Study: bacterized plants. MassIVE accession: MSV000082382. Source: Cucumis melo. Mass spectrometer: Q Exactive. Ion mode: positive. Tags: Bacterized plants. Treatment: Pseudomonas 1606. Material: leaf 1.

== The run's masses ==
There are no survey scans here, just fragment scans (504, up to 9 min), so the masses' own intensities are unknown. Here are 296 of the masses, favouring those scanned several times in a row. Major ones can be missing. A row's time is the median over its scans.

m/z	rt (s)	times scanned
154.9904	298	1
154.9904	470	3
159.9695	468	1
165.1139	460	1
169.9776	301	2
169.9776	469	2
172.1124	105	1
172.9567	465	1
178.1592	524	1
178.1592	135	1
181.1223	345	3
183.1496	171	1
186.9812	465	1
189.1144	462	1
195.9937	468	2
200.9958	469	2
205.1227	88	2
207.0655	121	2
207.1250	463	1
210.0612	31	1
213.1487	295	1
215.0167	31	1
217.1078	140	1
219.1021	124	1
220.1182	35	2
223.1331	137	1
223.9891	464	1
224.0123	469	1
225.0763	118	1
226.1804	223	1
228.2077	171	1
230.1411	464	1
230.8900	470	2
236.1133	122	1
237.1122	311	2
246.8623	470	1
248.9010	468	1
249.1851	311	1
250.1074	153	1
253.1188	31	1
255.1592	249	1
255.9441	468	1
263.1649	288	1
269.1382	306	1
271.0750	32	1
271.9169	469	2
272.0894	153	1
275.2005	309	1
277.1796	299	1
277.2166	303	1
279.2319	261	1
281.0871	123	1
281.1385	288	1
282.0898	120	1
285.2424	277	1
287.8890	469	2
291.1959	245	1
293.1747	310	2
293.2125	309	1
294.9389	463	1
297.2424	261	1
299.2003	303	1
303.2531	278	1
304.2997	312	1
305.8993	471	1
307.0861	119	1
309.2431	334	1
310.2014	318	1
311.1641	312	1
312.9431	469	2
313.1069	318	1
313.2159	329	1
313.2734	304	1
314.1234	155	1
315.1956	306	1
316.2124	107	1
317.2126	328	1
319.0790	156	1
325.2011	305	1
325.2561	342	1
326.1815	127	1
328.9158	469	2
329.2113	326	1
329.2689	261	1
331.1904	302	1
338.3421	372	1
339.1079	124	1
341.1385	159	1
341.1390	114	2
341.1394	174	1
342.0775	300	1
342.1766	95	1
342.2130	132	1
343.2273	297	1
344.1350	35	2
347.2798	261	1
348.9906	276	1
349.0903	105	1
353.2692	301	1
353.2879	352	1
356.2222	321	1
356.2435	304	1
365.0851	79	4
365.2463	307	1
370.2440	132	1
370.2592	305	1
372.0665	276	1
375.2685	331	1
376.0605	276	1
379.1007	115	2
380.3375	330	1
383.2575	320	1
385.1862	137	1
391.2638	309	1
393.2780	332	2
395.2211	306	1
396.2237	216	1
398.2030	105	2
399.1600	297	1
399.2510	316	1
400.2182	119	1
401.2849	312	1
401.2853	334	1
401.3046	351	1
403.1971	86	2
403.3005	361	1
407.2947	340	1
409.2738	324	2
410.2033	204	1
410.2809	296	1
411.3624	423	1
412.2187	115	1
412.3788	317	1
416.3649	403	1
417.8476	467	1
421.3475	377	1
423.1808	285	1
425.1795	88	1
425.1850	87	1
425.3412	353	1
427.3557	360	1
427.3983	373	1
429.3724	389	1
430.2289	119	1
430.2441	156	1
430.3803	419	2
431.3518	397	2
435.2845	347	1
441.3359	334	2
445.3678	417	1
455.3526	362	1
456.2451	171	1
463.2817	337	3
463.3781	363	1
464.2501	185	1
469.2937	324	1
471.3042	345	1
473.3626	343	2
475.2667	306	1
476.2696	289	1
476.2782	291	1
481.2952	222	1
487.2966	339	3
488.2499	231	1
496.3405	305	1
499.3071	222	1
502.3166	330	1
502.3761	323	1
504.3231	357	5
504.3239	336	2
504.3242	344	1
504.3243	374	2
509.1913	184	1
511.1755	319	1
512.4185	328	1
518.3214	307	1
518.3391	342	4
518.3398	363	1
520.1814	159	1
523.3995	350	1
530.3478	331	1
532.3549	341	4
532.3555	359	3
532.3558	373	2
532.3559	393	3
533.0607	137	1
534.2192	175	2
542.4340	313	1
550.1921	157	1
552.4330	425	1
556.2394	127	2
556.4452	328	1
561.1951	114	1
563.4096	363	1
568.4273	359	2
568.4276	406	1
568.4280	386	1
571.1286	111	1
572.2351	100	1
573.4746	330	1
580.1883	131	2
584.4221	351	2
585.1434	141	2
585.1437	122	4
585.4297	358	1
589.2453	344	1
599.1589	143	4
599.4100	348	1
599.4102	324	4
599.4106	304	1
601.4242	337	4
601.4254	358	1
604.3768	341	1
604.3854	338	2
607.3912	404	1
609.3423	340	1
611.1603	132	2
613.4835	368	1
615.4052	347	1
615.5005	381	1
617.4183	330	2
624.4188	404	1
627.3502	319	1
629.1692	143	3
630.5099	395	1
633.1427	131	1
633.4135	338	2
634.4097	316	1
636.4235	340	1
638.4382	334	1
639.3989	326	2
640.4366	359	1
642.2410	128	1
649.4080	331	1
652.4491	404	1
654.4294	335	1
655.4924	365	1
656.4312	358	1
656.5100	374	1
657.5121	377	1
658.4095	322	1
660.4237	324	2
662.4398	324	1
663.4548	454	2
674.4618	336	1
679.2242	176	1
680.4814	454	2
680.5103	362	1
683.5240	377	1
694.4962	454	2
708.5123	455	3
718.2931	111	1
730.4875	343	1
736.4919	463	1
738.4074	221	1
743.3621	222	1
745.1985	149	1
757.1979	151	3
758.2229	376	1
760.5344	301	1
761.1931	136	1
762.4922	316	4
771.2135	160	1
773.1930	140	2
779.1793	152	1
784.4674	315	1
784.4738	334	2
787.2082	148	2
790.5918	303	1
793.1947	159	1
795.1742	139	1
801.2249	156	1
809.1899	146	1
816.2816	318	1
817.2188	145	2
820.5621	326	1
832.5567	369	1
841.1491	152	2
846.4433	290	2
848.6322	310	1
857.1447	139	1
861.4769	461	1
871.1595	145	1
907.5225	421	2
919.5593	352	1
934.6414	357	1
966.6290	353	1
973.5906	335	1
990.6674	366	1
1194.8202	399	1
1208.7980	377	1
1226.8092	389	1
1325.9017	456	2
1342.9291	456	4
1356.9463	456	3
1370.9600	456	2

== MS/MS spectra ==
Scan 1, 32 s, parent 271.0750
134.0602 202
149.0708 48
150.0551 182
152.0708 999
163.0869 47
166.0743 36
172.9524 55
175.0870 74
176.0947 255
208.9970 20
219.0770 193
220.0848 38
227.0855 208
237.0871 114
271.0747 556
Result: [M+H]+ of C11H14N2O4S; best candidate, uncertain: Cc1ncc(CO)c(C2NC(C(=O)O)CS2)c1O. (p = 0.55). Likely class: Carboxylic acids and derivatives.
Peaks:
  271.0747: precursor
  237.0871: C11H13N2O4+ (H2S lost)
  227.0855: C10H15N2O2S+ (CO2 lost)
  219.0770: C11H11N2O3+
  176.0947: C10H12N2O+•
  175.0870: C10H11N2O+ (CH4O3S lost)
  163.0869: C9H11N2O+
  152.0708: C8H10NO2+
  150.0551: C8H8NO2+
  149.0708: C8H9N2O+
  134.0602: C8H8NO+
Candidates for C11H14N2O4S [M+H]+, with the chance of each:
  55% Cc1ncc(CO)c(C2NC(C(=O)O)CS2)c1O
  7% Cc1ncc(CO)c(C=NC(CS)C(=O)O)c1O (in silico)
  38% something else

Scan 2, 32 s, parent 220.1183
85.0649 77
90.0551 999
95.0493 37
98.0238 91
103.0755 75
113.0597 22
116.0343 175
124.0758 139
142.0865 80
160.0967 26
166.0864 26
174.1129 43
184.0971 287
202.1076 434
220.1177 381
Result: [M+H]+ of pantothenic acid (C9H17NO5); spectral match. CC(C)(CO)C(O)C(=O)NCCC(=O)O.
Peaks:
  220.1177: precursor
  202.1076: C9H16NO4+ (H2O lost)
  184.0971: C9H14NO3+ (2 H2O lost)
  174.1129: C8H16NO3+ (CH2O2 lost)
  166.0864: C9H12NO2+ (3 H2O lost)
  160.0967: C7H14NO3+ (C2H4O2 lost)
  142.0865: C7H12NO2+ (C2H6O3 lost)
  124.0758: C7H10NO+
  116.0343: C4H6NO3+
  113.0597: C6H9O2+
  103.0755: C5H11O2+
  98.0238: C4H4NO2+
  95.0493: C6H7O+
  90.0551: C3H8NO2+
  85.0649: C5H9O+

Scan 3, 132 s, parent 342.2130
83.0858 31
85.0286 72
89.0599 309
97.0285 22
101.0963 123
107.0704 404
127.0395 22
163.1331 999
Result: [M+NH4]+ of C14H28O8; probably CCCCOCCOCCOC1OC(CO)C(O)C(O)C1O or a near isomer. (p = 0.74).
Peaks:
  163.1331: C8H19O3+
  107.0704: C4H11O3+
  101.0963: C6H13O+
  89.0599: C4H9O2+
  85.0286: C4H5O2+

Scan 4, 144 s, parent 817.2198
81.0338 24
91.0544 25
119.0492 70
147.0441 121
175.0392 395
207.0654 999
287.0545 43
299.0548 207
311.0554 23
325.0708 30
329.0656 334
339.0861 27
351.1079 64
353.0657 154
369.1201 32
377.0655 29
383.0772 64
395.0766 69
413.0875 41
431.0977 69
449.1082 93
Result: Tentatively 7-O-(6-sinapoylglucosyl)isoorientin, COc1cc(C=CC(=O)OCC2OC(Oc3cc4oc(-c5ccc(O)c(O)c5)cc(=O)c4c(O)c3C3OC(CO)C(O)C(O)C3O)C(O)C(O)C2O)cc(OC)c1O or a related isomer (C38H40O20, [M+H]+). (p = 0.53).
Peaks:
  449.1082: C21H21O11+
  431.0977: C21H19O10+
  413.0875: C21H17O9+
  395.0766: C21H15O8+
  383.0772: C20H15O8+
  353.0657: C19H13O7+
  351.1079: C17H19O8+
  329.0656: C17H13O7+
  299.0548: C16H11O6+
  287.0545: C15H11O6+
  207.0654: C11H11O4+
  175.0392: C10H7O3+
  147.0441: C9H7O2+
  119.0492: C8H7O+
Candidates for C38H40O20 [M+H]+, with the chance of each:
  27% 7-O-(6-sinapoylglucosyl)isoorientin, COc1cc(C=CC(=O)OCC2OC(Oc3cc4oc(-c5ccc(O)c(O)c5)cc(=O)c4c(O)c3C3OC(CO)C(O)C(O)C3O)C(O)C(O)C2O)cc(OC)c1O
  73% something else

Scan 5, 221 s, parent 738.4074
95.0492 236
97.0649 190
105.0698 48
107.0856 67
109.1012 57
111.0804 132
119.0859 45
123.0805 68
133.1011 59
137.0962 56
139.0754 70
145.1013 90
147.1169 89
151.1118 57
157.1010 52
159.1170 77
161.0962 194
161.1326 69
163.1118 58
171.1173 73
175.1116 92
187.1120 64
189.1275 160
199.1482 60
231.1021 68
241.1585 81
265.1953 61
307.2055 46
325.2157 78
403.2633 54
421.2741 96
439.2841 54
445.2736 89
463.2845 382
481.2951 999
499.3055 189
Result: Level 2: Cucurbitacin B 2-O-beta-D-glucoside | C38H56O13 | [M+NH4]+ | CC(=O)OC(C)(C)C=CC(=O)C(C)(O)C1C(O)CC2(C)C3CC=C4C(CC(OC5OC(CO)C(O)C(O)C5O)C(=O)C4(C)C)C3(C)C(=O)CC12C Stereochemistry is not determined.
Peaks:
  481.2951: C30H41O5+
  421.2741: C28H37O3+
  403.2633: C28H35O2+
  325.2157: C22H29O2+
  307.2055: C22H27O+
  265.1953: C20H25+
  241.1585: C17H21O+
  231.1021: C14H15O3+
  199.1482: C15H19+
  189.1275: C13H17O+
  187.1120: C13H15O+
  175.1116: C12H15O+
  171.1173: C13H15+
  163.1118: C11H15O+
  161.1326: C12H17+
  161.0962: C11H13O+
  159.1170: C12H15+
  157.1010: C12H13+
  151.1118: C10H15O+
  147.1169: C11H15+
  145.1013: C11H13+
  139.0754: C8H11O2+
  137.0962: C9H13O+
  133.1011: C10H13+
  123.0805: C8H11O+
  119.0859: C9H11+
  111.0804: C7H11O+
  109.1012: C8H13+
  107.0856: C8H11+
  97.0649: C6H9O+
  95.0492: C6H7O+

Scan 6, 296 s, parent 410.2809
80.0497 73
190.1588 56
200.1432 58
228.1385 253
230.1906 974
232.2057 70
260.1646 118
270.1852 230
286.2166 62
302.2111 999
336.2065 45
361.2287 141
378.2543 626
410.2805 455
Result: C25H35N3O2, [M+H]+: Marineosin a or an isomer (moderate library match). C1C(c2ccc[nH]2)=NC2(OC(C)CC3CCCCCCCc4ccc([nH]4)C32)C1OC.
Peaks:
  410.2805: precursor
  378.2543: C24H32N3O+ (CH4O lost)
  361.2287: C24H29N2O+
  336.2065: C21H26N3O+ (C4H10O lost)
  302.2111: C19H28NO2+
  286.2166: C19H28NO+
  270.1852: C18H24NO+
  260.1646: C16H22NO2+
  232.2057: C16H26N+
  230.1906: C16H24N+
  228.1385: C15H18NO+
  200.1432: C14H18N+
  190.1588: C13H20N+
  80.0497: C5H6N+

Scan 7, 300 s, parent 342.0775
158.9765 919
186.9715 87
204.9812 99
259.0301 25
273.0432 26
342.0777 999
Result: C15H17Cl2N3O2, seen as [M+H]+; assigned to Propiconazole, CCCC1COC(Cn2cncn2)(c2ccc(Cl)cc2Cl)O1. (p = 0.94).
Peaks:
  342.0777: precursor
  204.9812: C8H7Cl2O2+
  186.9715: C8H5Cl2O+
  158.9765: C7H5Cl2+
Candidates for C15H17Cl2N3O2 [M+H]+, with the chance of each:
  94% Propiconazole, CCCC1COC(Cn2cncn2)(c2ccc(Cl)cc2Cl)O1
  6% something else

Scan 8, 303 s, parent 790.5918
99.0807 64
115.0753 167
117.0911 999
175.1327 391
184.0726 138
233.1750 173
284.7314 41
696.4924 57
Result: Likely CC(O)COC(C)COC(C)COC(C)COC(C)COC(C)COC(C)COC(C)COC(C)COC(C)COC(C)COC(C)COC(C)CO (C39H80O14, [M+NH4]+). (p = 0.74).
Peaks:
  233.1750: C12H25O4+
  175.1327: C9H19O3+
  117.0911: C6H13O2+
  115.0753: C6H11O2+
  99.0807: C6H11O+
Candidates for C39H80O14 [M+NH4]+, with the chance of each:
  74% CC(O)COC(C)COC(C)COC(C)COC(C)COC(C)COC(C)COC(C)COC(C)COC(C)COC(C)COC(C)COC(C)CO
  26% something else

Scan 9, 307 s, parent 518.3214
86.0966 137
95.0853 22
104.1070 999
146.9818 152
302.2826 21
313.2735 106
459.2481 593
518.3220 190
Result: Lipid LPC 16:0 (C24H50NO7P, [M+Na]+), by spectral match.
Peaks:
  518.3220: precursor
  459.2481: C21H41NaO7P+ (C3H9N lost)
  313.2735: C19H37O3+
  146.9818: C2H5NaO4P+
  104.1070: C5H14NO+
  95.0853: C7H11+
  86.0966: C5H12N+

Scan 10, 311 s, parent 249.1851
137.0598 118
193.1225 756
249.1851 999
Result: Likely 3',5'-Bis(tert-butyl)-4'-hydroxyacetophenone, CC(=O)c1cc(C(C)(C)C)c(O)c(C(C)(C)C)c1 (C16H24O2, [M+H]+). (p = 0.86).
Peaks:
  249.1851: precursor
  193.1225: C12H17O2+ (C4H8 lost)
  137.0598: C8H9O2+
Candidates for C16H24O2 [M+H]+, with the chance of each:
  86% 3',5'-Bis(tert-butyl)-4'-hydroxyacetophenone, CC(=O)c1cc(C(C)(C)C)c(O)c(C(C)(C)C)c1
  4% 1-(3,5-dibutyl-4-hydroxyphenyl)ethanone, CCCCc1cc(C(C)=O)cc(CCCC)c1O
  10% something else

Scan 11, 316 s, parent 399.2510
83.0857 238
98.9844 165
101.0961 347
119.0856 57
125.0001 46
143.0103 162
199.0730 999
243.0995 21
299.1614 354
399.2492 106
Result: [M+H]+, C18H39O7P, CCCCOCCOP(=O)(OCCOCCCC)OCCOCCCC, Tri(butoxyethyl)phosphate [level 2].
Peaks:
  399.2492: precursor
  299.1614: C12H28O6P+
  243.0995: C8H20O6P+
  199.0730: C6H16O5P+
  143.0103: C2H8O5P+
  125.0001: C2H6O4P+
  101.0961: C6H13O+
  98.9844: H4O4P+
  83.0857: C6H11+

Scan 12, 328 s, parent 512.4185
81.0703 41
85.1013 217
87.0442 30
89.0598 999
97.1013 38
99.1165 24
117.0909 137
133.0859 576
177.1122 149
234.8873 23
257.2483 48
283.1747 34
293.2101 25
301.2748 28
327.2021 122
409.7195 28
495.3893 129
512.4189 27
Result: [M+NH4]+ of C26H54O8; probably Dodecylheptaglycol, CCCCCCCCCCCCOCCOCCOCCOCCOCCOCCOCCO or a near isomer. (p = 0.70).
Peaks:
  512.4189: precursor
  495.3893: C26H55O8+ (NH3 lost)
  327.2021: C14H31O8+
  257.2483: C16H33O2+
  177.1122: C8H17O4+
  133.0859: C6H13O3+
  117.0909: C6H13O2+
  89.0598: C4H9O2+
  85.1013: C6H13+
  81.0703: C6H9+

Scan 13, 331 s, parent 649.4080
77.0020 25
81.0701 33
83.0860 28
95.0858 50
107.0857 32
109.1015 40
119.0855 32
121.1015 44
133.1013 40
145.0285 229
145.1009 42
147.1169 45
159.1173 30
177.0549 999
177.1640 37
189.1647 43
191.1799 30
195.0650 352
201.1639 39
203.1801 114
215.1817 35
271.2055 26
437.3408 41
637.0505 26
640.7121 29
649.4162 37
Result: Tentatively Eucalyptolic acid, COc1cc(C=CC(=O)OC2C(O)CC3(C)C(CCC4(C)C3CC=C3C5CC(C)(C)CCC5(C(=O)O)CCC34C)C2(C)C)ccc1O or a related isomer (C40H56O7, [M+H]+). (p = 0.52). Likely class: Prenol lipids.
Peaks:
  649.4162: precursor
  437.3408: C30H45O2+
  203.1801: C15H23+
  195.0650: C10H11O4+
  189.1647: C14H21+
  177.0549: C10H9O3+
  147.1169: C11H15+
  145.1009: C11H13+
  145.0285: C9H5O2+
  121.1015: C9H13+
  109.1015: C8H13+
  95.0858: C7H11+

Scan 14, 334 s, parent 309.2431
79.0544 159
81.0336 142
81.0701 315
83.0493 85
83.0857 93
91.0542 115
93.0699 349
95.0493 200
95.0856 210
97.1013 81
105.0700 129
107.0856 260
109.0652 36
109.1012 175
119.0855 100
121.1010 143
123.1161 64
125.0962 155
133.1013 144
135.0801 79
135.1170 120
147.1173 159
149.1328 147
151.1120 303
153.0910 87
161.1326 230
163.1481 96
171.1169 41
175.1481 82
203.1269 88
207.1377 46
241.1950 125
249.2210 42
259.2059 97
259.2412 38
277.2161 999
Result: Probably FA 18:3;O methyl ester, C19H32O3, as [M+H]+. (p = 0.75).
Peaks:
  277.2161: C18H29O2+ (CH4O lost)
  259.2059: C18H27O+
  249.2210: C17H29O+ (C2H4O2 lost)
  241.1950: C18H25+
  207.1377: C13H19O2+
  175.1481: C13H19+
  163.1481: C12H19+
  161.1326: C12H17+
  153.0910: C9H13O2+
  151.1120: C10H15O+
  149.1328: C11H17+
  147.1173: C11H15+
  135.1170: C10H15+
  135.0801: C9H11O+
  133.1013: C10H13+
  125.0962: C8H13O+
  123.1161: C9H15+
  121.1010: C9H13+
  119.0855: C9H11+
  109.1012: C8H13+
  107.0856: C8H11+
  105.0700: C8H9+
  97.1013: C7H13+
  95.0856: C7H11+
  95.0493: C6H7O+
  93.0699: C7H9+
  91.0542: C7H7+
  83.0857: C6H11+
  83.0493: C5H7O+
  81.0701: C6H9+
  81.0336: C5H5O+
  79.0544: C6H7+

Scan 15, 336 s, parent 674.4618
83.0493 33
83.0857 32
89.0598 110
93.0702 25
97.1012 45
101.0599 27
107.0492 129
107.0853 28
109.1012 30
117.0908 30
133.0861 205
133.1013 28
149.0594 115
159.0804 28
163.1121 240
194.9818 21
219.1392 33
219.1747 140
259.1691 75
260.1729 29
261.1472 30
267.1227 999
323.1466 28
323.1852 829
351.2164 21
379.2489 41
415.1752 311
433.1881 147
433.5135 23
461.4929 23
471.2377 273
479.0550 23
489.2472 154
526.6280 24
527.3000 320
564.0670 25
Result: Likely CC(C)(C)c1cc(CCC(=O)OCC(CO)(CO)COC(=O)CCc2cc(C(C)(C)C)c(O)c(C(C)(C)C)c2)cc(C(C)(C)C)c1O (C39H60O8, [M+NH4]+). (p = 0.75). Likely class: Benzene and substituted derivatives.
Peaks:
  489.2472: C27H37O8+
  379.2489: C22H35O5+
  323.1852: C18H27O5+
  267.1227: C14H19O5+
  259.1691: C17H23O2+
  219.1747: C15H23O+
  163.1121: C11H15O+
  149.0594: C9H9O2+
  107.0492: C7H7O+ hydroxybenzyl
  97.1012: C7H13+
Candidates for C39H60O8 [M+NH4]+, with the chance of each:
  75% CC(C)(C)c1cc(CCC(=O)OCC(CO)(CO)COC(=O)CCc2cc(C(C)(C)C)c(O)c(C(C)(C)C)c2)cc(C(C)(C)C)c1O
  25% something else

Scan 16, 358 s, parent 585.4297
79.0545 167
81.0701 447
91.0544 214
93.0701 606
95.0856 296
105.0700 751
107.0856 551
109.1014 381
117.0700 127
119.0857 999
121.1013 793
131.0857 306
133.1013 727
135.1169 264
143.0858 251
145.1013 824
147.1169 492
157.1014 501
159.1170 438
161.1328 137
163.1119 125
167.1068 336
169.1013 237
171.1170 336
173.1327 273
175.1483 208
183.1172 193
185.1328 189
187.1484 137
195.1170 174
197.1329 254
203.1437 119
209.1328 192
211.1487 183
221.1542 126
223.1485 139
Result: [M+H]+ of C40H56O3. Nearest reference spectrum Antheraxanthin, CC(C=CC=C(C)C=CC1=C(C)CC(O)CC1(C)C)=CC=CC=C(C)C=CC=C(C)C=CC12OC1(C)CC(O)CC2(C)C; the fit is partial, so an isomer is as likely.
Peaks:
  223.1485: C17H19+
  221.1542: C14H21O2+
  211.1487: C16H19+
  209.1328: C16H17+
  203.1437: C14H19O+
  197.1329: C15H17+
  195.1170: C15H15+
  187.1484: C14H19+
  185.1328: C14H17+
  183.1172: C14H15+
  175.1483: C13H19+
  173.1327: C13H17+
  171.1170: C13H15+
  169.1013: C13H13+
  163.1119: C11H15O+
  161.1328: C12H17+
  159.1170: C12H15+
  157.1014: C12H13+
  147.1169: C11H15+
  145.1013: C11H13+
  143.0858: C11H11+
  135.1169: C10H15+
  133.1013: C10H13+
  131.0857: C10H11+
  121.1013: C9H13+
  119.0857: C9H11+
  109.1014: C8H13+
  107.0856: C8H11+
  105.0700: C8H9+
  95.0856: C7H11+
  93.0701: C7H9+

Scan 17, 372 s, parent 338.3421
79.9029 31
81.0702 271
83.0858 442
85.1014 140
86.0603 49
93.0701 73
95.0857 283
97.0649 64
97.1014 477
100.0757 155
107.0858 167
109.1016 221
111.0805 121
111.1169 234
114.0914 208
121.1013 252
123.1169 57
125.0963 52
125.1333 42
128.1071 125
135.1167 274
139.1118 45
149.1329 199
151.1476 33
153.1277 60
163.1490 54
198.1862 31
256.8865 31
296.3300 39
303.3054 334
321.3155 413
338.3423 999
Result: A weak lead: FA 22:1 amide, C22H43NO, [M+H]+. (p = 0.54).
Peaks:
  338.3423: precursor
  321.3155: C22H41O+ (NH3 lost)
  303.3054: C22H39+ (H2O + NH3 lost)
  198.1862: C12H24NO+
  163.1490: C12H19+
  153.1277: C10H17O+
  151.1476: C11H19+
  149.1329: C11H17+
  139.1118: C9H15O+
  135.1167: C10H15+
  128.1071: C7H14NO+
  125.1333: C9H17+
  125.0963: C8H13O+
  123.1169: C9H15+
  121.1013: C9H13+
  114.0914: C6H12NO+
  111.1169: C8H15+
  111.0805: C7H11O+
  109.1016: C8H13+
  107.0858: C8H11+
  100.0757: C5H10NO+
  97.1014: C7H13+
  97.0649: C6H9O+
  95.0857: C7H11+
  93.0701: C7H9+
  86.0603: C4H8NO+
  85.1014: C6H13+
  83.0858: C6H11+
  81.0702: C6H9+

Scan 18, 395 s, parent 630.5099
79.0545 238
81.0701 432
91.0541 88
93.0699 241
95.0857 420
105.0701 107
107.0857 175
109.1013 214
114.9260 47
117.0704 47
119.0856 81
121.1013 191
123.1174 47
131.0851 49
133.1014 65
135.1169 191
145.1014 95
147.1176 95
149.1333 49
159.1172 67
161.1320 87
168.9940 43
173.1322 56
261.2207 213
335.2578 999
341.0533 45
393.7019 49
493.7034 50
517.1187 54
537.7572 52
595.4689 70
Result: diacylglycerol; DG 18:3_18:3; C39H64O5; [M+NH4]+.
Peaks:
  335.2578: C21H35O3+
  261.2207: C18H29O+
  173.1322: C13H17+
  161.1320: C12H17+
  159.1172: C12H15+
  149.1333: C11H17+
  147.1176: C11H15+
  145.1014: C11H13+
  135.1169: C10H15+
  133.1014: C10H13+
  131.0851: C10H11+
  123.1174: C9H15+
  121.1013: C9H13+
  119.0856: C9H11+
  117.0704: C9H9+
  109.1013: C8H13+
  107.0857: C8H11+
  105.0701: C8H9+
  95.0857: C7H11+
  93.0699: C7H9+
  91.0541: C7H7+
  81.0701: C6H9+
  79.0545: C6H7+

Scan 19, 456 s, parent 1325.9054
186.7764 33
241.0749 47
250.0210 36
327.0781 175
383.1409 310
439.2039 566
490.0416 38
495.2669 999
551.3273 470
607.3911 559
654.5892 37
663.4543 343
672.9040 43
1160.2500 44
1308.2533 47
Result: [2M+H]+ of C42H63O4P; best candidate, uncertain: Tris(2,4-di-tert-butylphenyl)phosphate, CC(C)(C)c1ccc(OP(=O)(Oc2ccc(C(C)(C)C)cc2C(C)(C)C)Oc2ccc(C(C)(C)C)cc2C(C)(C)C)c(C(C)(C)C)c1. Another ion of the same compound would help confirm this. (p = 0.62).
Peaks:
  439.2039: C26H32O4P+
  383.1409: C22H24O4P+
  327.0781: C18H16O4P+
  241.0749: C8H19O4P2+

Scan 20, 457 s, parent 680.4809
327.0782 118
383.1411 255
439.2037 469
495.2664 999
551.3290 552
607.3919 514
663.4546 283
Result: Comes out with scan 19, and together they fit one molecule, C42H63O4P, as [2M+H]+ there and [M+NH4]+ here. Likely Tris(2,4-di-tert-butylphenyl)phosphate, CC(C)(C)c1ccc(OP(=O)(Oc2ccc(C(C)(C)C)cc2C(C)(C)C)Oc2ccc(C(C)(C)C)cc2C(C)(C)C)c(C(C)(C)C)c1 (C42H63O4P, [M+NH4]+). (p = 0.84).
Peaks:
  663.4546: C42H64O4P+ (NH3 lost)
  607.3919: C38H56O4P+ (C4H11N lost)
  551.3290: C34H48O4P+
  495.2664: C30H40O4P+
  439.2037: C26H32O4P+
  383.1411: C22H24O4P+
  327.0782: C18H16O4P+
Candidates for C42H63O4P [M+NH4]+, with the chance of each:
  84% Tris(2,4-di-tert-butylphenyl)phosphate, CC(C)(C)c1ccc(OP(=O)(Oc2ccc(C(C)(C)C)cc2C(C)(C)C)Oc2ccc(C(C)(C)C)cc2C(C)(C)C)c(C(C)(C)C)c1
  16% something else

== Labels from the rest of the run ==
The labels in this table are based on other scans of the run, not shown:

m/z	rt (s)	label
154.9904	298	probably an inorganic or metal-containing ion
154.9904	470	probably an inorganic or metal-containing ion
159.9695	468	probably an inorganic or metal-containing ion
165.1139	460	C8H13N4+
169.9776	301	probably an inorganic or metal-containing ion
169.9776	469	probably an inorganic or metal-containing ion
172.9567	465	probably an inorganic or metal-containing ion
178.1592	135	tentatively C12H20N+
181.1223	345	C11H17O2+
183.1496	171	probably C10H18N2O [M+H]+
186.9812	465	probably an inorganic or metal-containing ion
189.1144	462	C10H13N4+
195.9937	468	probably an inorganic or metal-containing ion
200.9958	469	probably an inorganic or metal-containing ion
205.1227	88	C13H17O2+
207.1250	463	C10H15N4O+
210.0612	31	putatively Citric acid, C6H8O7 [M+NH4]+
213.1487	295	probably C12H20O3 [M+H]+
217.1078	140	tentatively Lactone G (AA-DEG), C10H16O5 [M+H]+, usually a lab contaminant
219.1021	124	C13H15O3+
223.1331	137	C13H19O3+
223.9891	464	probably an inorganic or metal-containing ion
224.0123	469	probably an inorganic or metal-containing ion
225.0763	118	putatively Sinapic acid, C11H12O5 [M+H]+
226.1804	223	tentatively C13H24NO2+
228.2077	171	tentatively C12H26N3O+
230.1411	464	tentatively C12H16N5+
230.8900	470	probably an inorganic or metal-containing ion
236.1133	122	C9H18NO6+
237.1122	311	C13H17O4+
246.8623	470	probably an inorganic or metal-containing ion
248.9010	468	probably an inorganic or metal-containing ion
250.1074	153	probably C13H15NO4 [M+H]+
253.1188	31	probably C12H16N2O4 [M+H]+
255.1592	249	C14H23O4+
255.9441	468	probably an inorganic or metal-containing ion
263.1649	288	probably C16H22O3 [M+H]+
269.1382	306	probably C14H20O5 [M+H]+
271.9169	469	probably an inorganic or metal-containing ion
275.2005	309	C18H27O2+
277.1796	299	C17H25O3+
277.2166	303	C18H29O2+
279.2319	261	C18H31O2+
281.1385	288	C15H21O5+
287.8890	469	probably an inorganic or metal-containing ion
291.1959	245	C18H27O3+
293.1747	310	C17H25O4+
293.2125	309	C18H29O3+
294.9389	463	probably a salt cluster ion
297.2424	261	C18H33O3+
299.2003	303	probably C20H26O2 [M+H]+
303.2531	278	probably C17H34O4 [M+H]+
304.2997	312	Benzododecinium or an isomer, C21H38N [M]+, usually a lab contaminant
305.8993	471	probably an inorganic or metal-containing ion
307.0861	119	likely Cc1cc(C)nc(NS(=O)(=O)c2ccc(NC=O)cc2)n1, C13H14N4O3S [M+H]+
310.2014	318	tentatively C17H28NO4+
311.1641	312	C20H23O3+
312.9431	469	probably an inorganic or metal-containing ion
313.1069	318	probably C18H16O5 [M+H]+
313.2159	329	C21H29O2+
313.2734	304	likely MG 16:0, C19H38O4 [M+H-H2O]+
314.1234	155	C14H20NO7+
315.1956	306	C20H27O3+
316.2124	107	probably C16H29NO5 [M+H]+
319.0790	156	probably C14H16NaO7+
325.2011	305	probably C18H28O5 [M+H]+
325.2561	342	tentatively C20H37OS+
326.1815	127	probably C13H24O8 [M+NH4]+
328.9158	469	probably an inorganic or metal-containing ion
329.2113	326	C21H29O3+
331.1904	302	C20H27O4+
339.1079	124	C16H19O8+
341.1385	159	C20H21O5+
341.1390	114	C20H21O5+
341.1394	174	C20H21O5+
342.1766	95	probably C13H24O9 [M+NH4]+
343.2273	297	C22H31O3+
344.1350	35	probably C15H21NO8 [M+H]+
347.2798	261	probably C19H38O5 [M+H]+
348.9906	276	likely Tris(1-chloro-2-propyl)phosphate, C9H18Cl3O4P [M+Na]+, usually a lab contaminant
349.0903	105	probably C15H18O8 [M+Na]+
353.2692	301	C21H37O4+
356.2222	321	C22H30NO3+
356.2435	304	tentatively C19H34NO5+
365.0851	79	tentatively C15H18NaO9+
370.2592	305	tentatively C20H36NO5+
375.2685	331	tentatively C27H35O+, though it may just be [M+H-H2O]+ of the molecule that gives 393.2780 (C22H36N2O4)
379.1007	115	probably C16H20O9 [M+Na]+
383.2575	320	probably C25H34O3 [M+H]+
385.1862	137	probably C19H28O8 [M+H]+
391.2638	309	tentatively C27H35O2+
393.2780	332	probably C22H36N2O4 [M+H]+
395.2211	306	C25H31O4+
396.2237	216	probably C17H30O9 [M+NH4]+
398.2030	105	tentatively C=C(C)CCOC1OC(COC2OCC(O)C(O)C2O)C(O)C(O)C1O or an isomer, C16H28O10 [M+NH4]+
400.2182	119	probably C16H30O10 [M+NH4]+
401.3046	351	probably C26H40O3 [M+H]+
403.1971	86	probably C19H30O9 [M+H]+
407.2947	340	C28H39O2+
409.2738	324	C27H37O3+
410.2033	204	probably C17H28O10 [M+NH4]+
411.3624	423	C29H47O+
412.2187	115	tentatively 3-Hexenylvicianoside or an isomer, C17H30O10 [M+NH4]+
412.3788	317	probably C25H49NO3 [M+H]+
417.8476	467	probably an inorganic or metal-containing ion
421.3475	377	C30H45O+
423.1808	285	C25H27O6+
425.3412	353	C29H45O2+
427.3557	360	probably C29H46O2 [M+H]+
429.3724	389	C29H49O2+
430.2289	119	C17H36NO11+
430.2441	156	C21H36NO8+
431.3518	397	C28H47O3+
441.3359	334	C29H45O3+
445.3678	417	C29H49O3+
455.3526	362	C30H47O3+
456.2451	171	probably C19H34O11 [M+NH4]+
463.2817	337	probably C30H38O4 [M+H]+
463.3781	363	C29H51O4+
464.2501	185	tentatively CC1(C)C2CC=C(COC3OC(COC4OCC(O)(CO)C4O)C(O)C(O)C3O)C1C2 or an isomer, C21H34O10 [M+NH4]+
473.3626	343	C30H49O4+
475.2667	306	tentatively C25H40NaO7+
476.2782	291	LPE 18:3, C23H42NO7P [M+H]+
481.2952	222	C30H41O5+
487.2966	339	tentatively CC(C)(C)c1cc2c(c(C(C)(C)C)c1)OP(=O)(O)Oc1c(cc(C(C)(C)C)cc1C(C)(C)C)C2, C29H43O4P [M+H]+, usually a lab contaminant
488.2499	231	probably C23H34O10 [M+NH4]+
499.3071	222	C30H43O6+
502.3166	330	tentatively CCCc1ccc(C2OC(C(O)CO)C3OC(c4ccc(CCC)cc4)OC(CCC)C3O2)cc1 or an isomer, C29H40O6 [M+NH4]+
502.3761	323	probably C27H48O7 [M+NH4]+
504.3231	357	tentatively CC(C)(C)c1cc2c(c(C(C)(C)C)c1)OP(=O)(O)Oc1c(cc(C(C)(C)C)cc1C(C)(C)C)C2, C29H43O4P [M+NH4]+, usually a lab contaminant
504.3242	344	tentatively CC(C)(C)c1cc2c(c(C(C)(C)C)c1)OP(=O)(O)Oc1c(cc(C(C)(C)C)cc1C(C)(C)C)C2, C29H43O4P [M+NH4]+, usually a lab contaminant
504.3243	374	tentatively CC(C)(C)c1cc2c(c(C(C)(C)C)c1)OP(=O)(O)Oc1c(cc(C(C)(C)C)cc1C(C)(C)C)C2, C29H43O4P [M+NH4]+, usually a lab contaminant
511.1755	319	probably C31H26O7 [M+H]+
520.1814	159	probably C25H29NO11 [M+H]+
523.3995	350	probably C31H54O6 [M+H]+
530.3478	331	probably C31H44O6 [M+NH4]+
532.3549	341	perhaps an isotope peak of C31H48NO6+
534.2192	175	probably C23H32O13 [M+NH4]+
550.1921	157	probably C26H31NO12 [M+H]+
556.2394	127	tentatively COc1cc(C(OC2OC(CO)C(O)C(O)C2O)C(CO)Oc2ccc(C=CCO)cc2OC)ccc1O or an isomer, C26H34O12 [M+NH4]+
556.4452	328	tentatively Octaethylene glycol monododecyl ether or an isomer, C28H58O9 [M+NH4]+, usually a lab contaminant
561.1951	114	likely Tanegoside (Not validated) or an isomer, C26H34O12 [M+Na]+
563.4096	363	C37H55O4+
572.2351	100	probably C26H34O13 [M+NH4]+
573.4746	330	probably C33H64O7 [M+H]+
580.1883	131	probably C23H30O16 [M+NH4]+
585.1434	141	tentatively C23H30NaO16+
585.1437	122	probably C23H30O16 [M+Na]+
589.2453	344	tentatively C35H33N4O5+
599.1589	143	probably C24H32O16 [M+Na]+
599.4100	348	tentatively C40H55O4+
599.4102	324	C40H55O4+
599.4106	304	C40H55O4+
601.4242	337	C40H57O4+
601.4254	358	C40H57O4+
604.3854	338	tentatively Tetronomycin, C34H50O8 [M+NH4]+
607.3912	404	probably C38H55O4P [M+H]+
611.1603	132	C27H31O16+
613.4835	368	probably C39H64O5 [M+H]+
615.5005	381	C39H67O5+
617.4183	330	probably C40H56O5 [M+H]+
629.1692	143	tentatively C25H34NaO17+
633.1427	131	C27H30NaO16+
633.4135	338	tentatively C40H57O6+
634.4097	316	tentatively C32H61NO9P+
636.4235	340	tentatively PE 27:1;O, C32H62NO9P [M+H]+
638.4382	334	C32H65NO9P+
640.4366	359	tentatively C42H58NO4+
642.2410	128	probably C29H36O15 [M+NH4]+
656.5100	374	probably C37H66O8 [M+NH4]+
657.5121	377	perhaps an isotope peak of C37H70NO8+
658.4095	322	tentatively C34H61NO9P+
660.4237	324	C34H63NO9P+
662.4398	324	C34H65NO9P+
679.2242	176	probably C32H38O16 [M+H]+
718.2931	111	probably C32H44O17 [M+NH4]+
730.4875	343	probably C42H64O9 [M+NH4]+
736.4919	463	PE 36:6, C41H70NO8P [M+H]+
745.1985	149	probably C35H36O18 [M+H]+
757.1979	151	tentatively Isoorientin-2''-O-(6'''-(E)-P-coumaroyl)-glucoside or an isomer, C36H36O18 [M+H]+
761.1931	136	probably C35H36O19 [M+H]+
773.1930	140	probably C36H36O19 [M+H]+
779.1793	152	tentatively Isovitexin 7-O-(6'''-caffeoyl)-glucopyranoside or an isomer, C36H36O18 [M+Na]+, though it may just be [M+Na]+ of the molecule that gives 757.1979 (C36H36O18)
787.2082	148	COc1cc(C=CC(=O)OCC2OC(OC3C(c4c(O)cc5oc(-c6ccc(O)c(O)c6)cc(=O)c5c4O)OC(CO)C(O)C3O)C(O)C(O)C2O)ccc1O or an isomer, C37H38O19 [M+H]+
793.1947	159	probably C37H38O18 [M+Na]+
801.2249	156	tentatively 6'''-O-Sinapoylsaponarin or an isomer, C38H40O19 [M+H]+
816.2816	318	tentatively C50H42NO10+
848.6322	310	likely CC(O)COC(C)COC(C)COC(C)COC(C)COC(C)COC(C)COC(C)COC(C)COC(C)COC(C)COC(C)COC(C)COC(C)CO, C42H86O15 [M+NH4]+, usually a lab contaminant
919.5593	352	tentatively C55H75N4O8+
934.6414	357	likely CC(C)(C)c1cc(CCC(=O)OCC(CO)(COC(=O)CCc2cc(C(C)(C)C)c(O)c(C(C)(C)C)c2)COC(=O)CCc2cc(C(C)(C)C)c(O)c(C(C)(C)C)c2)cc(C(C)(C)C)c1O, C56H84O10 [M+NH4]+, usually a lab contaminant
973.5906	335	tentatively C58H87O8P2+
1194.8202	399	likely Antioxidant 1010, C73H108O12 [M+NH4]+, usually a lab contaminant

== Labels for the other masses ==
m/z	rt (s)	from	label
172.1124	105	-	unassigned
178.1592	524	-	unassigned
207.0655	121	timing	probably [M+H-H2O]+ of the molecule that gives 225.0763 (putatively Sinapic acid)
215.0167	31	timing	probably [M+Na]+ of the molecule that gives 210.0612 (putatively Citric acid)
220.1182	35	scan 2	putatively pantothenic acid, C9H17NO5 [M+H]+
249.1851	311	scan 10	likely 3',5'-Bis(tert-butyl)-4'-hydroxyacetophenone, C16H24O2 [M+H]+, usually a lab contaminant
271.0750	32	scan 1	tentatively Cc1ncc(CO)c(C2NC(C(=O)O)CS2)c1O, C11H14N2O4S [M+H]+
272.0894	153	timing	probably [M+Na]+ of the molecule that gives 250.1074 (C13H15NO4)
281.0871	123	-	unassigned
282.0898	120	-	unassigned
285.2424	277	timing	probably [M+H-H2O]+ of the molecule that gives 303.2531 (C17H34O4)
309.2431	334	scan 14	likely FA 18:3;O methyl ester, C19H32O3 [M+H]+
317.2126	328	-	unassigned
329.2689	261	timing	probably [M+H-H2O]+ of the molecule that gives 347.2798 (C19H38O5)
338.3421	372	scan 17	tentatively FA 22:1 amide, C22H43NO [M+H]+, usually a lab contaminant
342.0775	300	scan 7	Propiconazole, C15H17Cl2N3O2 [M+H]+
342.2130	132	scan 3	likely CCCCOCCOCCOC1OC(CO)C(O)C(O)C1O or an isomer, C14H28O8 [M+NH4]+, usually a lab contaminant
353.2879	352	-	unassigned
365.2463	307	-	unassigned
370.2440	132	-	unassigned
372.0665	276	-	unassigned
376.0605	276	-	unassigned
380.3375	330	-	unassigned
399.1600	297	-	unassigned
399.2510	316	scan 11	putatively Tri(butoxyethyl)phosphate, C18H39O7P [M+H]+, usually a lab contaminant
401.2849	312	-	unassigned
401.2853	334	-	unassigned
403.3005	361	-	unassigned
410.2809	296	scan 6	tentatively Marineosin a or an isomer, C25H35N3O2 [M+H]+
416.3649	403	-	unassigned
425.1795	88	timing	probably [M+Na]+ of the molecule that gives 403.1971 (C19H30O9)
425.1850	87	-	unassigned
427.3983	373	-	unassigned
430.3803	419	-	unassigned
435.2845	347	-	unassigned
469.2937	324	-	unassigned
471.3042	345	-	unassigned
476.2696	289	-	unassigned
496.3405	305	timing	probably [M+H]+ of the molecule that gives 518.3214 (putatively LPC 16:0)
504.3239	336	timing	probably [M+NH4]+ of the molecule that gives 487.2966 (C29H43O4P), usually a lab contaminant
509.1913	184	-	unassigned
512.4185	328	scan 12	likely Dodecylheptaglycol or an isomer, C26H54O8 [M+NH4]+, usually a lab contaminant
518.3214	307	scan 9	putatively LPC 16:0, C24H50NO7P [M+Na]+
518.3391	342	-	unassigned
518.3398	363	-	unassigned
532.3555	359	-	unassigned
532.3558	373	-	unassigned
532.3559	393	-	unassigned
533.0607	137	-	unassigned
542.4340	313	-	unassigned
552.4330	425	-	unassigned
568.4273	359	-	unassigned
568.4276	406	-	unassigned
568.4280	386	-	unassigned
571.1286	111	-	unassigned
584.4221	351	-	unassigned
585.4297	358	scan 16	tentatively Antheraxanthin or an isomer, C40H56O3 [M+H]+
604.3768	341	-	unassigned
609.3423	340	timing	probably [M+Na]+ of the molecule that gives 604.3854 (tentatively Tetronomycin)
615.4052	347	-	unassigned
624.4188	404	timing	probably [M+NH4]+ of the molecule that gives 607.3912 (C38H55O4P)
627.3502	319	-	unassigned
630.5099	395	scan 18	DG 18:3_18:3, C39H64O5 [M+NH4]+
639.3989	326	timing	probably [M+Na]+ of the molecule that gives 617.4183 (C40H56O5)
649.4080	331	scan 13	tentatively Eucalyptolic acid or an isomer, C40H56O7 [M+H]+
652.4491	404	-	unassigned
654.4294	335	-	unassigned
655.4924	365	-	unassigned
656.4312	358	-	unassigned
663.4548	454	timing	probably [M+H]+ of the molecule that gives 680.4814 (likely Tris(2,4-di-tert-butylphenyl)phosphate), usually a lab contaminant
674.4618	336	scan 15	likely CC(C)(C)c1cc(CCC(=O)OCC(CO)(CO)COC(=O)CCc2cc(C(C)(C)C)c(O)c(C(C)(C)C)c2)cc(C(C)(C)C)c1O, C39H60O8 [M+NH4]+, usually a lab contaminant
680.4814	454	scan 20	likely Tris(2,4-di-tert-butylphenyl)phosphate, C42H63O4P [M+NH4]+, usually a lab contaminant
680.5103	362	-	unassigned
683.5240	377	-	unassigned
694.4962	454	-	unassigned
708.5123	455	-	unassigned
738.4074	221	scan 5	putatively Cucurbitacin B 2-O-beta-D-glucoside or an isomer, C38H56O13 [M+NH4]+
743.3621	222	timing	probably [M+Na]+ of the molecule that gives 738.4074 (putatively Cucurbitacin B 2-O-beta-D-glucoside or an isomer)
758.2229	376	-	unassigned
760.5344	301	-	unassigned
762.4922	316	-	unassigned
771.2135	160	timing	probably [M+H]+ of the molecule that gives 793.1947 (C37H38O18)
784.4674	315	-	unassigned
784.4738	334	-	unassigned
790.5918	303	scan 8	likely CC(O)COC(C)COC(C)COC(C)COC(C)COC(C)COC(C)COC(C)COC(C)COC(C)COC(C)COC(C)COC(C)CO, C39H80O14 [M+NH4]+, usually a lab contaminant
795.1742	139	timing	probably [M+Na]+ of the molecule that gives 773.1930 (C36H36O19)
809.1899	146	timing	probably [M+Na]+ of the molecule that gives 787.2082 (C37H38O19)
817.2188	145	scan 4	tentatively 7-O-(6-sinapoylglucosyl)isoorientin or an isomer, C38H40O20 [M+H]+
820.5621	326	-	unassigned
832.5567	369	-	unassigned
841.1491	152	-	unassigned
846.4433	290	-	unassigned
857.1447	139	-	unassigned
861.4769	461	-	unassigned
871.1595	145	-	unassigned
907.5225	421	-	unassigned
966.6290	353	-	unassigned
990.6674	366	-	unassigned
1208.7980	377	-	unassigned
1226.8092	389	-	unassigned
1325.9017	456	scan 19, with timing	probably [2M+H]+ of the molecule that gives 680.4814 (likely Tris(2,4-di-tert-butylphenyl)phosphate), usually a lab contaminant
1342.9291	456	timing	probably [2M+NH4]+ of the molecule that gives 680.4814 (likely Tris(2,4-di-tert-butylphenyl)phosphate), usually a lab contaminant
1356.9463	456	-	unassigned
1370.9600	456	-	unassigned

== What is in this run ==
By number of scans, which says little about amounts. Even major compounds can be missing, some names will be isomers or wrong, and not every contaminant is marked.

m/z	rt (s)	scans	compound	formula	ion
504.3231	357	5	tentatively CC(C)(C)c1cc2c(c(C(C)(C)C)c1)OP(=O)(O)Oc1c(cc(C(C)(C)C)cc1C(C)(C)C)C2, usually a lab contaminant	C29H43O4P	[M+NH4]+
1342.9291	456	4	likely Tris(2,4-di-tert-butylphenyl)phosphate, usually a lab contaminant	C42H63O4P	probably [2M+NH4]+
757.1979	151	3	tentatively Isoorientin-2''-O-(6'''-(E)-P-coumaroyl)-glucoside or an isomer	C36H36O18	[M+H]+
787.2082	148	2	COc1cc(C=CC(=O)OCC2OC(OC3C(c4c(O)cc5oc(-c6ccc(O)c(O)c6)cc(=O)c5c4O)OC(CO)C(O)C3O)C(O)C(O)C2O)ccc1O or an isomer	C37H38O19	[M+H]+
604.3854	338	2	tentatively Tetronomycin	C34H50O8	[M+NH4]+
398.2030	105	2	tentatively C=C(C)CCOC1OC(COC2OCC(O)C(O)C2O)C(O)C(O)C1O or an isomer	C16H28O10	[M+NH4]+
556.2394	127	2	tentatively COc1cc(C(OC2OC(CO)C(O)C(O)C2O)C(CO)Oc2ccc(C=CCO)cc2OC)ccc1O or an isomer	C26H34O12	[M+NH4]+
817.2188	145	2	tentatively 7-O-(6-sinapoylglucosyl)isoorientin or an isomer	C38H40O20	[M+H]+
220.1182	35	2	putatively pantothenic acid	C9H17NO5	[M+H]+
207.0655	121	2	putatively Sinapic acid	C11H12O5	probably [M+H-H2O]+
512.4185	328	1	likely Dodecylheptaglycol or an isomer, usually a lab contaminant	C26H54O8	[M+NH4]+
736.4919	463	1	PE 36:6	C41H70NO8P	[M+H]+
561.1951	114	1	likely Tanegoside (Not validated) or an isomer	C26H34O12	[M+Na]+
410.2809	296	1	tentatively Marineosin a or an isomer	C25H35N3O2	[M+H]+
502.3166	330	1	tentatively CCCc1ccc(C2OC(C(O)CO)C3OC(c4ccc(CCC)cc4)OC(CCC)C3O2)cc1 or an isomer	C29H40O6	[M+NH4]+
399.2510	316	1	putatively Tri(butoxyethyl)phosphate, usually a lab contaminant	C18H39O7P	[M+H]+
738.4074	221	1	putatively Cucurbitacin B 2-O-beta-D-glucoside or an isomer	C38H56O13	[M+NH4]+
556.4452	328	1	tentatively Octaethylene glycol monododecyl ether or an isomer, usually a lab contaminant	C28H58O9	[M+NH4]+
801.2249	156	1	tentatively 6'''-O-Sinapoylsaponarin or an isomer	C38H40O19	[M+H]+
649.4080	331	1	tentatively Eucalyptolic acid or an isomer	C40H56O7	[M+H]+
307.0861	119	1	likely Cc1cc(C)nc(NS(=O)(=O)c2ccc(NC=O)cc2)n1	C13H14N4O3S	[M+H]+
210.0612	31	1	putatively Citric acid	C6H8O7	[M+NH4]+
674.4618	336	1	likely CC(C)(C)c1cc(CCC(=O)OCC(CO)(CO)COC(=O)CCc2cc(C(C)(C)C)c(O)c(C(C)(C)C)c2)cc(C(C)(C)C)c1O, usually a lab contaminant	C39H60O8	[M+NH4]+
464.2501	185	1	tentatively CC1(C)C2CC=C(COC3OC(COC4OCC(O)(CO)C4O)C(O)C(O)C3O)C1C2 or an isomer	C21H34O10	[M+NH4]+
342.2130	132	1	likely CCCCOCCOCCOC1OC(CO)C(O)C(O)C1O or an isomer, usually a lab contaminant	C14H28O8	[M+NH4]+
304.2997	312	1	Benzododecinium or an isomer, usually a lab contaminant	C21H38N	[M]+
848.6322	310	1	likely CC(O)COC(C)COC(C)COC(C)COC(C)COC(C)COC(C)COC(C)COC(C)COC(C)COC(C)COC(C)COC(C)COC(C)CO, usually a lab contaminant	C42H86O15	[M+NH4]+
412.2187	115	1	tentatively 3-Hexenylvicianoside or an isomer	C17H30O10	[M+NH4]+
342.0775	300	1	Propiconazole	C15H17Cl2N3O2	[M+H]+
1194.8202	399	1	likely Antioxidant 1010, usually a lab contaminant	C73H108O12	[M+NH4]+
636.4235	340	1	tentatively PE 27:1;O	C32H62NO9P	[M+H]+
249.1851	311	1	likely 3',5'-Bis(tert-butyl)-4'-hydroxyacetophenone, usually a lab contaminant	C16H24O2	[M+H]+
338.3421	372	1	tentatively FA 22:1 amide, usually a lab contaminant	C22H43NO	[M+H]+
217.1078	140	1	tentatively Lactone G (AA-DEG), usually a lab contaminant	C10H16O5	[M+H]+
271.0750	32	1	tentatively Cc1ncc(CO)c(C2NC(C(=O)O)CS2)c1O	C11H14N2O4S	[M+H]+
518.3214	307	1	putatively LPC 16:0	C24H50NO7P	[M+Na]+
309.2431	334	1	likely FA 18:3;O methyl ester	C19H32O3	[M+H]+
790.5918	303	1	likely CC(O)COC(C)COC(C)COC(C)COC(C)COC(C)COC(C)COC(C)COC(C)COC(C)COC(C)COC(C)COC(C)CO, usually a lab contaminant	C39H80O14	[M+NH4]+
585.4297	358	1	tentatively Antheraxanthin or an isomer	C40H56O3	[M+H]+
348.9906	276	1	likely Tris(1-chloro-2-propyl)phosphate, usually a lab contaminant	C9H18Cl3O4P	[M+Na]+
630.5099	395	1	DG 18:3_18:3	C39H64O5	[M+NH4]+
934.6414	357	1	likely CC(C)(C)c1cc(CCC(=O)OCC(CO)(COC(=O)CCc2cc(C(C)(C)C)c(O)c(C(C)(C)C)c2)COC(=O)CCc2cc(C(C)(C)C)c(O)c(C(C)(C)C)c2)cc(C(C)(C)C)c1O, usually a lab contaminant	C56H84O10	[M+NH4]+
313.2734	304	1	likely MG 16:0	C19H38O4	[M+H-H2O]+
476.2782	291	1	LPE 18:3	C23H42NO7P	[M+H]+